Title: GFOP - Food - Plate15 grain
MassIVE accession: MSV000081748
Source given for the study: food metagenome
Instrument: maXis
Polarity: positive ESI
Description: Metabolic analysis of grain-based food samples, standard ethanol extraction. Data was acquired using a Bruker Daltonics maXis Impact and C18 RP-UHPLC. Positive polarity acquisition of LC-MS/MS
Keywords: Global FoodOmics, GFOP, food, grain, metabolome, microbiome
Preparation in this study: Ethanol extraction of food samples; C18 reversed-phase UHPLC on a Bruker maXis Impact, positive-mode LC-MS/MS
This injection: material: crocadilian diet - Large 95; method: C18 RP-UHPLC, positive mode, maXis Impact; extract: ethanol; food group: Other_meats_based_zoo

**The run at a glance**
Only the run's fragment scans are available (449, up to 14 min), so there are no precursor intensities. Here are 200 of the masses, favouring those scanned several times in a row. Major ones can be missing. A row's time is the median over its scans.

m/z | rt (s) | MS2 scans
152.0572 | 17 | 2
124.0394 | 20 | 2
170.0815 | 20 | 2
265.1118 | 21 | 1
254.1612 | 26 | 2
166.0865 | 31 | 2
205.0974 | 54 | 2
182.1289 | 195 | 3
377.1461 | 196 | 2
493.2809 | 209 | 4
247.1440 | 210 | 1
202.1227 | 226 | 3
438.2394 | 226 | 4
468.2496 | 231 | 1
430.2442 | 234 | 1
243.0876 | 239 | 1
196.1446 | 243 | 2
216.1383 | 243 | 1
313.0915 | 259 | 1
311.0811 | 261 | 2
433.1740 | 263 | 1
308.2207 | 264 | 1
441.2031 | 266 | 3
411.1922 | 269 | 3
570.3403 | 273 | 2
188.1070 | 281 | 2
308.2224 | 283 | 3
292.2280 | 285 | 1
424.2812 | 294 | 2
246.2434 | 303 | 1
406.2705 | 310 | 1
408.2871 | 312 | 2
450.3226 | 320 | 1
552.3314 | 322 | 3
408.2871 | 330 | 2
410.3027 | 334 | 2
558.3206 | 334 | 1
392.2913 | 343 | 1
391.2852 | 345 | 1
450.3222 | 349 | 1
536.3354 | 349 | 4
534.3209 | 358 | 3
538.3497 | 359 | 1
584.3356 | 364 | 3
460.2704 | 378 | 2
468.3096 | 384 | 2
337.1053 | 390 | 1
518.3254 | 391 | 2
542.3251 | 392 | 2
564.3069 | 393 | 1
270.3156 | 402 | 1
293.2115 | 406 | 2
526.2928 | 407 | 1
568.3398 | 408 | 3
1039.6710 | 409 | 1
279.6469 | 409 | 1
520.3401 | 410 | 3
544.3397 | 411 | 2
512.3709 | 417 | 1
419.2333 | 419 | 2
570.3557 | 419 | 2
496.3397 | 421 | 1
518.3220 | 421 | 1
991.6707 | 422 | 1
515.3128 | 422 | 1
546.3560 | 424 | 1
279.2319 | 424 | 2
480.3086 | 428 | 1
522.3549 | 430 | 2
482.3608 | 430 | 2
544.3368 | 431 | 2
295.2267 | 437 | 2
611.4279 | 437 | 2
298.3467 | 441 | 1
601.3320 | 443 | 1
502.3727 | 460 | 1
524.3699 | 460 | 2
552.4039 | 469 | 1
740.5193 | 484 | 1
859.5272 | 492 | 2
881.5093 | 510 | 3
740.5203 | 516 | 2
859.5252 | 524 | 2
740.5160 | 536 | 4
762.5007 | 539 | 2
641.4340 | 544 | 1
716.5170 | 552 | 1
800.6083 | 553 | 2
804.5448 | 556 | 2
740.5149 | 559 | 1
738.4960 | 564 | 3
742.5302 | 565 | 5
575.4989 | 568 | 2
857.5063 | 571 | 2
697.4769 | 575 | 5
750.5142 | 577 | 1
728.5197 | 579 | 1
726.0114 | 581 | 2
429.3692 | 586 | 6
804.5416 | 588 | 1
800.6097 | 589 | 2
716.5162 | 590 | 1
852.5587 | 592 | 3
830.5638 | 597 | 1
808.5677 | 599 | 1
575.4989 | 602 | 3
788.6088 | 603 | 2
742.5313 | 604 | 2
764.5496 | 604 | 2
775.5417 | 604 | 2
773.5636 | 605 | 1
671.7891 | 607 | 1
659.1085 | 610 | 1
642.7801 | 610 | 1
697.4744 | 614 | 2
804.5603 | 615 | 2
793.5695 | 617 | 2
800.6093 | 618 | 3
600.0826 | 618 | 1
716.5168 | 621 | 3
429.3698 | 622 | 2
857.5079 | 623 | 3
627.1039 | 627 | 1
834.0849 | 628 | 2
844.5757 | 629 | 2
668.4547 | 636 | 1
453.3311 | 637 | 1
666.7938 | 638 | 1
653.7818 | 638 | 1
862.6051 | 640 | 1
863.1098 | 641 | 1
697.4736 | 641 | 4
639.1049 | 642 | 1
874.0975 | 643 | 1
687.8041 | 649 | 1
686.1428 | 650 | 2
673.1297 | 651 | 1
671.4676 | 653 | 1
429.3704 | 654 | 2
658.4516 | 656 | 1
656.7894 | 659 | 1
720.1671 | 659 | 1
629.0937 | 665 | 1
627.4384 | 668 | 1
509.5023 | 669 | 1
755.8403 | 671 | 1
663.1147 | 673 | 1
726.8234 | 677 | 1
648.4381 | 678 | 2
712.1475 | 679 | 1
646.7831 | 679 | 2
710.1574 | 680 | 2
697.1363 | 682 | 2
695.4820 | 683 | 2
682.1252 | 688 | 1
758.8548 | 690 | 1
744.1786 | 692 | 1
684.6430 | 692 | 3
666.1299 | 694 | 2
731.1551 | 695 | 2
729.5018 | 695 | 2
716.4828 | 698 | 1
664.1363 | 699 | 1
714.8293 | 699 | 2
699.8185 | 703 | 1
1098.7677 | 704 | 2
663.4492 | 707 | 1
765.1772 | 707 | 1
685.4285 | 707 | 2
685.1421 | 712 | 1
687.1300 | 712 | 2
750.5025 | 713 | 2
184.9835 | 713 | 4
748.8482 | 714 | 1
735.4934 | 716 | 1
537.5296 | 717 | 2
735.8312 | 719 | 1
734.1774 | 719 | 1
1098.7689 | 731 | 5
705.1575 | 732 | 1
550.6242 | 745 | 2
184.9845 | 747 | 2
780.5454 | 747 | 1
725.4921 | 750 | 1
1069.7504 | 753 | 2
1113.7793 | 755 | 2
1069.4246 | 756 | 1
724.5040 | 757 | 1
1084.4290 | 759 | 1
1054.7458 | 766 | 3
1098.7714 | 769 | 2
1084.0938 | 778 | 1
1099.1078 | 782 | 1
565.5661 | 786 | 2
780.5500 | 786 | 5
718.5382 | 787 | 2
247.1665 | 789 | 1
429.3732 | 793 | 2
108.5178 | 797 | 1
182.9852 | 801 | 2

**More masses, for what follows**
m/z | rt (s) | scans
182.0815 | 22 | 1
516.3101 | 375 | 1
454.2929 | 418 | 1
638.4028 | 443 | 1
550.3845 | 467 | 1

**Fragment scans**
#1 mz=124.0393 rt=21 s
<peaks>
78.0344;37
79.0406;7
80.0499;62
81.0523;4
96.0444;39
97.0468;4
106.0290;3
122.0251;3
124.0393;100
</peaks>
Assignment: Likely nicotinic acid, O=C(O)c1cccnc1 (C6H5NO2, [M+H]+). Class: Pyridines and derivatives.
Ranked candidates for C6H5NO2 [M+H]+:
- nicotinic acid, O=C(O)c1cccnc1 89%
- other 11%
Peak assignments:
- 78.0344 = C5H4N+
- 80.0499 = C5H6N+
- 96.0444 = C5H6NO+
- 106.0290 = C6H4NO+
- 124.0393 = precursor

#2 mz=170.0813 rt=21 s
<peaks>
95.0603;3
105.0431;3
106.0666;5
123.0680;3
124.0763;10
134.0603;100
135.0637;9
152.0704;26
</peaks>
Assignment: pyridoxine, C8H11NO3, [M+H]+, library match (level 2). SMILES Cc1ncc(CO)c(CO)c1O.
Peak assignments:
- 124.0763 = C7H10NO+
- 134.0603 = C8H8NO+
- 152.0704 = C8H10NO2+

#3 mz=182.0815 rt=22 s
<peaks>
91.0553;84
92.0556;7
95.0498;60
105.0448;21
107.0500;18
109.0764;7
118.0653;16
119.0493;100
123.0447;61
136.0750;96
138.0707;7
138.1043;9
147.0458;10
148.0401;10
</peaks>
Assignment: Level 2: Tyrosine | C9H11NO3 | [M+H]+ | C(c1ccc(O)cc1)C(N)C(=O)O.
Peak assignments:
- 91.0553 = C7H7+ benzyl/tropylium
- 95.0498 = C6H7O+ (*c1ccc(O)cc1)
- 107.0500 = C7H7O+ hydroxybenzyl
- 118.0653 = C8H8N+
- 119.0493 = C8H7O+
- 123.0447 = C7H7O2+
- 136.0750 = C8H10NO+ tyrosine immonium

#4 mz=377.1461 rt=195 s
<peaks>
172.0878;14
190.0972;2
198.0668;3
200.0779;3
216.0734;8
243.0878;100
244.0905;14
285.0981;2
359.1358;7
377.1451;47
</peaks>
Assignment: [M+H]+, C17H20N4O6, Cc1cc2nc3c(=O)[nH]c(=O)nc-3n(CC(O)C(O)C(O)CO)c2cc1C, Riboflavin [level 2].
Peak assignments:
- 172.0878 = C10H10N3+
- 198.0668 = C11H8N3O+
- 359.1358 = C17H19N4O5+
- 377.1451 = precursor

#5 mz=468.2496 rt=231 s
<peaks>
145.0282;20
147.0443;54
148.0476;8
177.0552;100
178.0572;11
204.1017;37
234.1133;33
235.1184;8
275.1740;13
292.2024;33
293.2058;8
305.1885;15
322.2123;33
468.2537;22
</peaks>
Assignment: [M+H]+ of C26H33N3O5; a weak lead is COc1cc(C=CC(=O)NCCCCN(CCCN)C(=O)C=Cc2ccc(O)cc2)ccc1O or something close to it.
Ranked candidates for C26H33N3O5 [M+H]+:
- COc1cc(C=CC(=O)NCCCCN(CCCN)C(=O)C=Cc2ccc(O)cc2)ccc1O 12%
- COc1cc(C=CC(=O)NCCCCNCCCNC(=O)C=Cc2ccc(O)cc2)ccc1O 11%
- COc1cc(C=CC(=O)N(CCCCN)CCCNC(=O)C=Cc2ccc(O)cc2)ccc1O 10%
- COc1cc(C=CC(=O)NCCCNCCCCNC(=O)C=Cc2ccc(O)cc2)ccc1O 5%
- other 62%
Peak assignments:
- 145.0282 = C9H5O2+
- 147.0443 = C9H7O2+
- 177.0552 = C10H9O3+
- 204.1017 = C12H14NO2+
- 234.1133 = C13H16NO3+
- 292.2024 = C16H26N3O2+
- 305.1885 = C20H23N3+•
- 322.2123 = C17H28N3O3+
- 468.2537 = precursor

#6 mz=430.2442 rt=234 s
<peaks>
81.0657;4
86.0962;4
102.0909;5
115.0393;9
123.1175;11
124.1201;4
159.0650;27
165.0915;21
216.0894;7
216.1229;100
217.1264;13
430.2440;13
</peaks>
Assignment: Likely COC(=O)CCC(=O)OCCN1C(C)(C)CC(OC(=O)CCC(=O)OC)CC1(C)C (C21H35NO8, [M+H]+). Class: Carboxylic acids and derivatives.
Ranked candidates for C21H35NO8 [M+H]+:
- COC(=O)CCC(=O)OCCN1C(C)(C)CC(OC(=O)CCC(=O)OC)CC1(C)C 76%
- other 24%
Peak assignments:
- 86.0962 = C5H12N+
- 102.0909 = C5H12NO+
- 115.0393 = C5H7O3+ (*C(=O)CCC(=O)OC)
- 123.1175 = C9H15+
- 159.0650 = C7H11O4+ (*CCOC(=O)CCC(=O)OC)
- 165.0915 = C10H13O2+
- 216.1229 = C10H18NO4+
- 430.2440 = precursor

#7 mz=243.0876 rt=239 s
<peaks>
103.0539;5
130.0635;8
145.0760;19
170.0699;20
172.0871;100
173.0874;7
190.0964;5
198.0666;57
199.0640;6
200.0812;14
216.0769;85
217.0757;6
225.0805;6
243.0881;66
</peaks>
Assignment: [M+H]+, C12H10N4O2, Cc1cc2nc3[nH]c(=O)[nH]c(=O)c3nc2cc1C, lumichrome [level 2].
Peak assignments:
- 103.0539 = C8H7+
- 145.0760 = C9H9N2+
- 172.0871 = C10H10N3+
- 198.0666 = C11H8N3O+
- 200.0812 = C11H10N3O+
- 216.0769 = C11H10N3O2+
- 243.0881 = precursor

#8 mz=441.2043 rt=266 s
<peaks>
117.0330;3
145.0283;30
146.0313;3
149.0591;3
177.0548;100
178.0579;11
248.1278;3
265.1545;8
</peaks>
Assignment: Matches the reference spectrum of Diferuloyl putrescine. Formula C24H28N2O6, ion [M+H]+, structure COc1cc(C=CC(=O)NCCCCNC(=O)C=Cc2ccc(O)c(OC)c2)ccc1O.
Peak assignments:
- 117.0330 = C8H5O+
- 145.0283 = C9H5O2+
- 149.0591 = C9H9O2+ (*C=Cc1ccc(O)c(OC)c1)
- 177.0548 = C10H9O3+ feruloyl acylium
- 248.1278 = C14H18NO3+ (*CCCCNC(=O)C=Cc1ccc(O)c(OC)c1)
- 265.1545 = C14H21N2O3+ (*NCCCCNC(=O)C=Cc1ccc(O)c(OC)c1)

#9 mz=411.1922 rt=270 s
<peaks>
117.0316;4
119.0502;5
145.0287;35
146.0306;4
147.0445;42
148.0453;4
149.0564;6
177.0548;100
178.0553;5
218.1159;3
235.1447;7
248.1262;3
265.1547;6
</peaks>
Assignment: Likely COc1cc(C=CC(=O)NCCCCNC(=O)C=Cc2ccc(O)cc2)ccc1O (C23H26N2O5, [M+H]+).
Ranked candidates for C23H26N2O5 [M+H]+:
- COc1cc(C=CC(=O)NCCCCNC(=O)C=Cc2ccc(O)cc2)ccc1O 73%
- Coumaroyl feruloylputrescine, COc1cc(C=CC(=O)N(CCCCN)C(=O)C=Cc2ccc(O)cc2)ccc1O 4%
- other 23%
Peak assignments:
- 119.0502 = C8H7O+ (*C=Cc1ccc(O)cc1)
- 145.0287 = C9H5O2+
- 147.0445 = C9H7O2+ coumaroyl acylium
- 149.0564 = C4H9N2O4+
- 177.0548 = C10H9O3+ feruloyl acylium
- 235.1447 = C13H19N2O2+ (*NCCCCNC(=O)C=Cc1ccc(O)cc1)
- 265.1547 = C14H21N2O3+

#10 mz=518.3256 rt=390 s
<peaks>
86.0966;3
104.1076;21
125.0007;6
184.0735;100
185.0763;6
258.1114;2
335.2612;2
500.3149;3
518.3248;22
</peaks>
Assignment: LPC 18:3, C26H48NO7P, [M+H]+; lysophosphatidylcholine by its class-specific fragments.
Peak assignments:
- 104.1076 = C5H14NO+
- 125.0007 = C2H6O4P+
- 184.0735 = C5H15NO4P+
- 518.3248 = precursor

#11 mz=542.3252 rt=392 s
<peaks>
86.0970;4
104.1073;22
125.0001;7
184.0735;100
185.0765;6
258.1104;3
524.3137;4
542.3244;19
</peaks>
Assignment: LPC 20:5, C28H48NO7P, [M+H]+; lysophosphatidylcholine by its class-specific fragments.
Peak assignments:
- 104.1073 = C5H14NO+
- 125.0001 = C2H6O4P+
- 184.0735 = C5H15NO4P+
- 542.3244 = precursor

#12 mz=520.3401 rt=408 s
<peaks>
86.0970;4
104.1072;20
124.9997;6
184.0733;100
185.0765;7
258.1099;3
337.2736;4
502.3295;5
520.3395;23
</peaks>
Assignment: lysophosphatidylcholine; LPC 18:2; C26H50NO7P; [M+H]+.
Peak assignments:
- 104.1072 = C5H14NO+
- 124.9997 = C2H6O4P+
- 184.0733 = C5H15NO4P+
- 502.3295 = C26H49NO6P+
- 520.3395 = precursor

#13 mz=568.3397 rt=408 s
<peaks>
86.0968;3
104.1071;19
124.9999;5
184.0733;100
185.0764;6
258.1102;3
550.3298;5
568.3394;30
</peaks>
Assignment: lysophosphatidylcholine; LPC 22:6; C30H50NO7P; [M+H]+.
Peak assignments:
- 104.1071 = C5H14NO+
- 124.9999 = C2H6O4P+
- 184.0733 = C5H15NO4P+
- 550.3298 = C30H49NO6P+
- 568.3394 = precursor

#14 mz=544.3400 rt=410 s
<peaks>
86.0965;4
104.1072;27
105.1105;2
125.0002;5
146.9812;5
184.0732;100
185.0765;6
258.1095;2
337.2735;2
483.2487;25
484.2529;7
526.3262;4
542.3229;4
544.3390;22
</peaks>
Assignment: Probably LPC 20:4, C28H50NO7P, as [M+H]+.
Peak assignments:
- 86.0965 = C5H12N+
- 104.1072 = C5H14NO+
- 125.0002 = C2H6O4P+
- 184.0732 = C5H15NO4P+
- 544.3390 = precursor

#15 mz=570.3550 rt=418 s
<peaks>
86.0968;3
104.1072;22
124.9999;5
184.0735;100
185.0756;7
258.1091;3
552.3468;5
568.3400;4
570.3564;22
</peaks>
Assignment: LPC 22:5, C30H52NO7P, [M+H]+; lysophosphatidylcholine by its class-specific fragments.
Peak assignments:
- 104.1072 = C5H14NO+
- 124.9999 = C2H6O4P+
- 184.0735 = C5H15NO4P+
- 552.3468 = C30H51NO6P+
- 570.3564 = precursor

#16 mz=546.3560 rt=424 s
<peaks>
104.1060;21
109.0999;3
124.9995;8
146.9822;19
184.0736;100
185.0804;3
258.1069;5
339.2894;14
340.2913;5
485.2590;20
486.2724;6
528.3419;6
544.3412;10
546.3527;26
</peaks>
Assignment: Probably LPC 20:3, C28H52NO7P, as [M+H]+.
Peak assignments:
- 124.9995 = C2H6O4P+
- 184.0736 = C5H15NO4P+
- 339.2894 = C21H39O3+
- 546.3527 = precursor

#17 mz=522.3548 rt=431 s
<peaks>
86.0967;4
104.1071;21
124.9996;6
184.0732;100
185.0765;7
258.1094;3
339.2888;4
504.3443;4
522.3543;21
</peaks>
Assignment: lysophosphatidylcholine; LPC 18:1; C26H52NO7P; [M+H]+.
Peak assignments:
- 104.1071 = C5H14NO+
- 124.9996 = C2H6O4P+
- 184.0732 = C5H15NO4P+
- 339.2888 = C21H39O3+
- 504.3443 = C26H51NO6P+
- 522.3543 = precursor

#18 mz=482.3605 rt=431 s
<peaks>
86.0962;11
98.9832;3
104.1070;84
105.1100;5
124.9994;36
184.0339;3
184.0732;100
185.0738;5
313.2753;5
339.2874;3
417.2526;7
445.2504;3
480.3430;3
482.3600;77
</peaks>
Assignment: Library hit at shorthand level: LPC O-16:0 | C24H52NO6P | [M+H]+.
Peak assignments:
- 86.0962 = C5H12N+
- 104.1070 = C5H14NO+
- 124.9994 = C2H6O4P+
- 184.0732 = C5H15NO4P+
- 482.3600 = precursor

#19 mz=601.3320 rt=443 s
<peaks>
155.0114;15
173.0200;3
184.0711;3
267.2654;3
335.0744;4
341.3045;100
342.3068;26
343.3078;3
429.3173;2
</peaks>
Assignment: Probably LPI 18:0, C27H53O12P, as [M+H]+.
Peak assignments:
- 155.0114 = C3H8O5P+
- 335.0744 = C9H20O11P+
- 341.3045 = C21H41O3+

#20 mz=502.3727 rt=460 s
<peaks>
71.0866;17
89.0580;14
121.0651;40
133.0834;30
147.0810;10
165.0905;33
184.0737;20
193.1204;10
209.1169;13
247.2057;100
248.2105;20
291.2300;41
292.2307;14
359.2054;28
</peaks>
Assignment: [M+NH4]+ of C27H48O7; a weak lead is CCCCCCCCCc1ccc(OCCOCCOCCOCCOCCOCCO)cc1 or something close to it.
Ranked candidates for C27H48O7 [M+NH4]+:
- CCCCCCCCCc1ccc(OCCOCCOCCOCCOCCOCCO)cc1 37%
- CCCCCCC(C)(C)c1ccc(OCCOCCOCCOCCOCCOCCO)cc1 29%
- CCC(C)CCC(CC)c1ccc(OCCOCCOCCOCCOCCOCCO)cc1 4%
- other 30%
Peak assignments:
- 71.0866 = C5H11+
- 121.0651 = C8H9O+
- 147.0810 = C10H11O+
- 165.0905 = C10H13O2+
- 209.1169 = C12H17O3+
- 247.2057 = C17H27O+
- 359.2054 = C18H31O7+

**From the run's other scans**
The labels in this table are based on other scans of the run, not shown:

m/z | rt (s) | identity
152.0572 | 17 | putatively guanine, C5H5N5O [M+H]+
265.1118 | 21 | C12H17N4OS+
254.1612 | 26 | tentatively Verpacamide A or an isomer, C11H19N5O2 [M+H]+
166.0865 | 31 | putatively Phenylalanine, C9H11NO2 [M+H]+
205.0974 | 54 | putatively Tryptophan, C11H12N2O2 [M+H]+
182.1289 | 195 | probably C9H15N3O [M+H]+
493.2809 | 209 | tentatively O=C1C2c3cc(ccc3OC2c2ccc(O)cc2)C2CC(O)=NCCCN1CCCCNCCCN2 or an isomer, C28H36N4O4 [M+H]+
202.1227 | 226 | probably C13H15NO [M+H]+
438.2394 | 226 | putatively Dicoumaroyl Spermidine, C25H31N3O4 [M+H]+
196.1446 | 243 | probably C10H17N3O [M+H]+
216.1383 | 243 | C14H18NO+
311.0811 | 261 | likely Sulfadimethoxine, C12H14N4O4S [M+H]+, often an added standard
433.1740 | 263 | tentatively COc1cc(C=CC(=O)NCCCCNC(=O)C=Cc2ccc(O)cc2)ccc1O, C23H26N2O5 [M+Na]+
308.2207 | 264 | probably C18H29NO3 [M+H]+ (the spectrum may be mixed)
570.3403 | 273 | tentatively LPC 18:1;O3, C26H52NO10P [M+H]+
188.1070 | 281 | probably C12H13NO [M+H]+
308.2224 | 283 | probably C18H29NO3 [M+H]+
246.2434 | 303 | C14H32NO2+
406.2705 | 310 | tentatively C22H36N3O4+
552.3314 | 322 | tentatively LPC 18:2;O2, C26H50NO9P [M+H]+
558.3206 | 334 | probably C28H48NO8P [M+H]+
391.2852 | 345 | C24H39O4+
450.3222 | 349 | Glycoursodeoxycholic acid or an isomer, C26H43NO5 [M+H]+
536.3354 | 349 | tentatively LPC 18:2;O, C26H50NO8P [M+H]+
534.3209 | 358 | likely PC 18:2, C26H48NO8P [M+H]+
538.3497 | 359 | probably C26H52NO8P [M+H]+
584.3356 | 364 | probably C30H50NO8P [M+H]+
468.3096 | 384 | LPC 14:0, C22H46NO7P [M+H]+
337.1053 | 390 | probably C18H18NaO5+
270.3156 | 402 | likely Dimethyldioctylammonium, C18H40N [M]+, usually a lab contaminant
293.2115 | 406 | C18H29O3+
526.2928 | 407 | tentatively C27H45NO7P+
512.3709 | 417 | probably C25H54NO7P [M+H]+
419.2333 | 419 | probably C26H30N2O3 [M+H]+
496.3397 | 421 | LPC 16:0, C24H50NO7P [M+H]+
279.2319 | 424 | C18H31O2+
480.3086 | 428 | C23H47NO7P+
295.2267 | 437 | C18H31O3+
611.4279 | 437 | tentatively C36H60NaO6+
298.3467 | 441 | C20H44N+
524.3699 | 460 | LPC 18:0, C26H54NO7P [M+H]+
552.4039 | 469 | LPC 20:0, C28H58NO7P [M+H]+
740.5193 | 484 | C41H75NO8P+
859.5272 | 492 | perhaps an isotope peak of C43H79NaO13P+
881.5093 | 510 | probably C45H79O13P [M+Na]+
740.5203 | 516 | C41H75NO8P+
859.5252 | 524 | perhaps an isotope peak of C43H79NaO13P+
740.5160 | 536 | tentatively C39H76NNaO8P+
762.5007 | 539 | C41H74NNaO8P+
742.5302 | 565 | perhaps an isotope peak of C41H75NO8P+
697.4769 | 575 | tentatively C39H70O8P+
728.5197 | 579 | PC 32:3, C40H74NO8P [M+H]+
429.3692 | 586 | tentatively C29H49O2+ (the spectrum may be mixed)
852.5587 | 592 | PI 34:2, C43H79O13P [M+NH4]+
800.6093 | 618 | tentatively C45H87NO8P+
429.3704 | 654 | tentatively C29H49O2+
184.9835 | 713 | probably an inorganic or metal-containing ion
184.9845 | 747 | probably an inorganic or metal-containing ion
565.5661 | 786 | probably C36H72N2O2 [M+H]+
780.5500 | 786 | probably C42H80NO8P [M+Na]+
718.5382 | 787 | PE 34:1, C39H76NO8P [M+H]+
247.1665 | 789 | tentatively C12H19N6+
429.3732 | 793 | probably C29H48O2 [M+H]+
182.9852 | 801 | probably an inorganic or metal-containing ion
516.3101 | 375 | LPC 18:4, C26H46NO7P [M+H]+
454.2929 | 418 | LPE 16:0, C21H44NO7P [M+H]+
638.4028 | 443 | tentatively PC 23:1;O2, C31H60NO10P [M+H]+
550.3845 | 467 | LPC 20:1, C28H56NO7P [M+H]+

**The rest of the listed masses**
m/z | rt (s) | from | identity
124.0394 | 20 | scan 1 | likely nicotinic acid, C6H5NO2 [M+H]+
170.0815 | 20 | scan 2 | putatively pyridoxine, C8H11NO3 [M+H]+
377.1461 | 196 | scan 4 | putatively Riboflavin, C17H20N4O6 [M+H]+
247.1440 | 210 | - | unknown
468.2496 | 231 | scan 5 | tentatively COc1cc(C=CC(=O)NCCCCN(CCCN)C(=O)C=Cc2ccc(O)cc2)ccc1O or an isomer, C26H33N3O5 [M+H]+
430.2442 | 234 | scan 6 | likely COC(=O)CCC(=O)OCCN1C(C)(C)CC(OC(=O)CCC(=O)OC)CC1(C)C, C21H35NO8 [M+H]+, usually a lab contaminant
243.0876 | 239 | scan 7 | putatively lumichrome, C12H10N4O2 [M+H]+
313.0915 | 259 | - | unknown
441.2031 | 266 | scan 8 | putatively Diferuloyl putrescine, C24H28N2O6 [M+H]+
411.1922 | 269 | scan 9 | likely COc1cc(C=CC(=O)NCCCCNC(=O)C=Cc2ccc(O)cc2)ccc1O, C23H26N2O5 [M+H]+
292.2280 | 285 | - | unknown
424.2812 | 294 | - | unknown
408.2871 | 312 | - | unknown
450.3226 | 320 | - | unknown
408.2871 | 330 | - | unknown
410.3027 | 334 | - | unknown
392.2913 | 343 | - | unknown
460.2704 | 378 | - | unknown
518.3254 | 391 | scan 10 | LPC 18:3, C26H48NO7P [M+H]+
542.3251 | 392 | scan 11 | LPC 20:5, C28H48NO7P [M+H]+
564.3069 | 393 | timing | probably [M+Na]+ of the molecule that gives 542.3251 (LPC 20:5)
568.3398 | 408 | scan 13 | LPC 22:6, C30H50NO7P [M+H]+
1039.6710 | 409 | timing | probably [2M+H]+ of the molecule that gives 520.3401 (LPC 18:2)
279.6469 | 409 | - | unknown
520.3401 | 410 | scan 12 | LPC 18:2, C26H50NO7P [M+H]+
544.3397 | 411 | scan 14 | likely LPC 20:4, C28H50NO7P [M+H]+
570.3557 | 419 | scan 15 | LPC 22:5, C30H52NO7P [M+H]+
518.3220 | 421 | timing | probably [M+Na]+ of the molecule that gives 496.3397 (LPC 16:0)
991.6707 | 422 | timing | probably [2M+H]+ of the molecule that gives 496.3397 (LPC 16:0)
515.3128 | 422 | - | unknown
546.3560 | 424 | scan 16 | likely LPC 20:3, C28H52NO7P [M+H]+
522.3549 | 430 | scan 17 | LPC 18:1, C26H52NO7P [M+H]+
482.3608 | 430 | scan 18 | putatively LPC O-16:0, C24H52NO6P [M+H]+
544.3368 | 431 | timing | probably [M+Na]+ of the molecule that gives 522.3549 (LPC 18:1)
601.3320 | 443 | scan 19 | likely LPI 18:0, C27H53O12P [M+H]+
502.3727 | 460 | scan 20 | tentatively CCCCCCCCCc1ccc(OCCOCCOCCOCCOCCOCCO)cc1 or an isomer, C27H48O7 [M+NH4]+, usually a lab contaminant
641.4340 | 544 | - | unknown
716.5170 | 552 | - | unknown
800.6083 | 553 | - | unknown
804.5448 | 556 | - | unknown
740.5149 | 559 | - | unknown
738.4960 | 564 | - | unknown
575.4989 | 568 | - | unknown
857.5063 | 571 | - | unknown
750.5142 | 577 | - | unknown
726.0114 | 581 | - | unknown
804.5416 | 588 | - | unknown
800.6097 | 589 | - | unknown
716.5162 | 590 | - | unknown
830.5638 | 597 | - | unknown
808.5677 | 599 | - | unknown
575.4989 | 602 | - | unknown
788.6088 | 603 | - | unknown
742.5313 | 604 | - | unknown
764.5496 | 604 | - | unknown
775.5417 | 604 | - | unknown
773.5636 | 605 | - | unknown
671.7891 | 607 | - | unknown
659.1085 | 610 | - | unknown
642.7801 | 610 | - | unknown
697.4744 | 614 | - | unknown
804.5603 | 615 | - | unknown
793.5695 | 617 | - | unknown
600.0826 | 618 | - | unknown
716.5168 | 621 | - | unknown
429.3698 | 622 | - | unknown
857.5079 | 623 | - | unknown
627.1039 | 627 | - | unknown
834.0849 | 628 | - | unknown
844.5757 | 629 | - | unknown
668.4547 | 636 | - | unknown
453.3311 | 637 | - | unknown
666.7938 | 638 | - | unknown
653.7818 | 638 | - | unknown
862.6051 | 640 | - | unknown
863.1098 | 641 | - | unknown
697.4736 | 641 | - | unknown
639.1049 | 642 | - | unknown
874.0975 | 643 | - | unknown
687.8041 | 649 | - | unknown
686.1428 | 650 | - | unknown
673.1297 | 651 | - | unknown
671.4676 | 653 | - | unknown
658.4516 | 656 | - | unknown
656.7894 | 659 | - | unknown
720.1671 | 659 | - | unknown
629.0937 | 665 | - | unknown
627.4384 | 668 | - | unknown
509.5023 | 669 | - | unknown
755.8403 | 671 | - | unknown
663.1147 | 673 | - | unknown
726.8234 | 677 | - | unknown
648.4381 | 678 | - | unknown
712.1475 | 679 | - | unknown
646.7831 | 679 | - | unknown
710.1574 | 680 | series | likely an ethoxylated polymer, in a series 44.026 Da apart in neutral mass
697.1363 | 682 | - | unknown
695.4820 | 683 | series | likely an ethoxylated polymer, in a series 44.026 Da apart in neutral mass
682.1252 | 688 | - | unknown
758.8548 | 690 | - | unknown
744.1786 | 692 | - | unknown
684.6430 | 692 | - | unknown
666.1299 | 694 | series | likely an ethoxylated polymer, in a series 44.026 Da apart in neutral mass
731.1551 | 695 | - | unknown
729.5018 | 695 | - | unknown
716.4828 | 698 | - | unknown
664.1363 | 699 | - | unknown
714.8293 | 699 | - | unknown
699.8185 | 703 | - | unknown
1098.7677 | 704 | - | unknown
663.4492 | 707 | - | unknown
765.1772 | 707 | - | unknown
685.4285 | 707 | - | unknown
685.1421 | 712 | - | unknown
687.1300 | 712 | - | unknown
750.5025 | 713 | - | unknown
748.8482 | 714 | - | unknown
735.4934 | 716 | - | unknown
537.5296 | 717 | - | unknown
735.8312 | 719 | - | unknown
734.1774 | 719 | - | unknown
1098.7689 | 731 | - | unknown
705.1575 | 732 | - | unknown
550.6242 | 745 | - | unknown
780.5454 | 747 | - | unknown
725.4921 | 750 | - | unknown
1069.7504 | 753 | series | likely an ethoxylated polymer, in a series 44.026 Da apart in neutral mass
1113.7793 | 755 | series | likely an ethoxylated polymer, in a series 44.026 Da apart in neutral mass
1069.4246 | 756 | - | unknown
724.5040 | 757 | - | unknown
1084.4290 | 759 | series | likely an ethoxylated polymer, in a series 44.026 Da apart in neutral mass
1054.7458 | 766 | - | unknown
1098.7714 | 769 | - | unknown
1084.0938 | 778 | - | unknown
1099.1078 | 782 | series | likely an ethoxylated polymer, in a series 44.026 Da apart in neutral mass
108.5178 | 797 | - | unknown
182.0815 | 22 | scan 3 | putatively Tyrosine, C9H11NO3 [M+H]+

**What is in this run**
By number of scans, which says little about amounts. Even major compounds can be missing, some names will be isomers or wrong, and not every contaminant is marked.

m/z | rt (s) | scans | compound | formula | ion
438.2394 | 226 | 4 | putatively Dicoumaroyl Spermidine | C25H31N3O4 | [M+H]+
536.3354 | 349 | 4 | tentatively LPC 18:2;O | C26H50NO8P | [M+H]+
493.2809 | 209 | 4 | tentatively O=C1C2c3cc(ccc3OC2c2ccc(O)cc2)C2CC(O)=NCCCN1CCCCNCCCN2 or an isomer | C28H36N4O4 | [M+H]+
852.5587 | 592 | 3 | PI 34:2 | C43H79O13P | [M+NH4]+
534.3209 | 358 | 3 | likely PC 18:2 | C26H48NO8P | [M+H]+
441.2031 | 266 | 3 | putatively Diferuloyl putrescine | C24H28N2O6 | [M+H]+
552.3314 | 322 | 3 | tentatively LPC 18:2;O2 | C26H50NO9P | [M+H]+
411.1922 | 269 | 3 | likely COc1cc(C=CC(=O)NCCCCNC(=O)C=Cc2ccc(O)cc2)ccc1O | C23H26N2O5 | [M+H]+
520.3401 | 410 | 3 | LPC 18:2 | C26H50NO7P | [M+H]+
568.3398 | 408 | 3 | LPC 22:6 | C30H50NO7P | [M+H]+
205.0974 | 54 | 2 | putatively Tryptophan | C11H12N2O2 | [M+H]+
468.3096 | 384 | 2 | LPC 14:0 | C22H46NO7P | [M+H]+
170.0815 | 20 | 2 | putatively pyridoxine | C8H11NO3 | [M+H]+
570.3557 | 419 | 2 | LPC 22:5 | C30H52NO7P | [M+H]+
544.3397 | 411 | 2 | likely LPC 20:4 | C28H50NO7P | [M+H]+
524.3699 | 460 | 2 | LPC 18:0 | C26H54NO7P | [M+H]+
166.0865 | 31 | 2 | putatively Phenylalanine | C9H11NO2 | [M+H]+
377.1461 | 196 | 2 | putatively Riboflavin | C17H20N4O6 | [M+H]+
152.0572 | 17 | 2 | putatively guanine | C5H5N5O | [M+H]+
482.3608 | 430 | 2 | putatively LPC O-16:0 | C24H52NO6P | [M+H]+
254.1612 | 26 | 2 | tentatively Verpacamide A or an isomer | C11H19N5O2 | [M+H]+
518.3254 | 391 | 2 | LPC 18:3 | C26H48NO7P | [M+H]+
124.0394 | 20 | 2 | likely nicotinic acid | C6H5NO2 | [M+H]+
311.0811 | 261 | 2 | likely Sulfadimethoxine, often an added standard | C12H14N4O4S | [M+H]+
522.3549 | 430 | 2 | LPC 18:1 | C26H52NO7P | [M+H]+
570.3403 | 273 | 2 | tentatively LPC 18:1;O3 | C26H52NO10P | [M+H]+
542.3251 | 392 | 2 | LPC 20:5 | C28H48NO7P | [M+H]+
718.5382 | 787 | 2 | PE 34:1 | C39H76NO8P | [M+H]+
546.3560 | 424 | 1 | likely LPC 20:3 | C28H52NO7P | [M+H]+
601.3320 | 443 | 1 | likely LPI 18:0 | C27H53O12P | [M+H]+
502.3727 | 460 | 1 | tentatively CCCCCCCCCc1ccc(OCCOCCOCCOCCOCCOCCO)cc1 or an isomer, usually a lab contaminant | C27H48O7 | [M+NH4]+
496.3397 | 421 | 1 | LPC 16:0 | C24H50NO7P | [M+H]+
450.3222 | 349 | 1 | Glycoursodeoxycholic acid or an isomer | C26H43NO5 | [M+H]+
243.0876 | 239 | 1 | putatively lumichrome | C12H10N4O2 | [M+H]+
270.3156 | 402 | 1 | likely Dimethyldioctylammonium, usually a lab contaminant | C18H40N | [M]+
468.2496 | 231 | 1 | tentatively COc1cc(C=CC(=O)NCCCCN(CCCN)C(=O)C=Cc2ccc(O)cc2)ccc1O or an isomer | C26H33N3O5 | [M+H]+
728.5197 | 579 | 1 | PC 32:3 | C40H74NO8P | [M+H]+
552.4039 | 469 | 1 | LPC 20:0 | C28H58NO7P | [M+H]+
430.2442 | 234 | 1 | likely COC(=O)CCC(=O)OCCN1C(C)(C)CC(OC(=O)CCC(=O)OC)CC1(C)C, usually a lab contaminant | C21H35NO8 | [M+H]+
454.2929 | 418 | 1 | LPE 16:0 | C21H44NO7P | [M+H]+
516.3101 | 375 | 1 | LPC 18:4 | C26H46NO7P | [M+H]+
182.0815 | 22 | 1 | putatively Tyrosine | C9H11NO3 | [M+H]+
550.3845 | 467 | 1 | LPC 20:1 | C28H56NO7P | [M+H]+
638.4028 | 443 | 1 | tentatively PC 23:1;O2 | C31H60NO10P | [M+H]+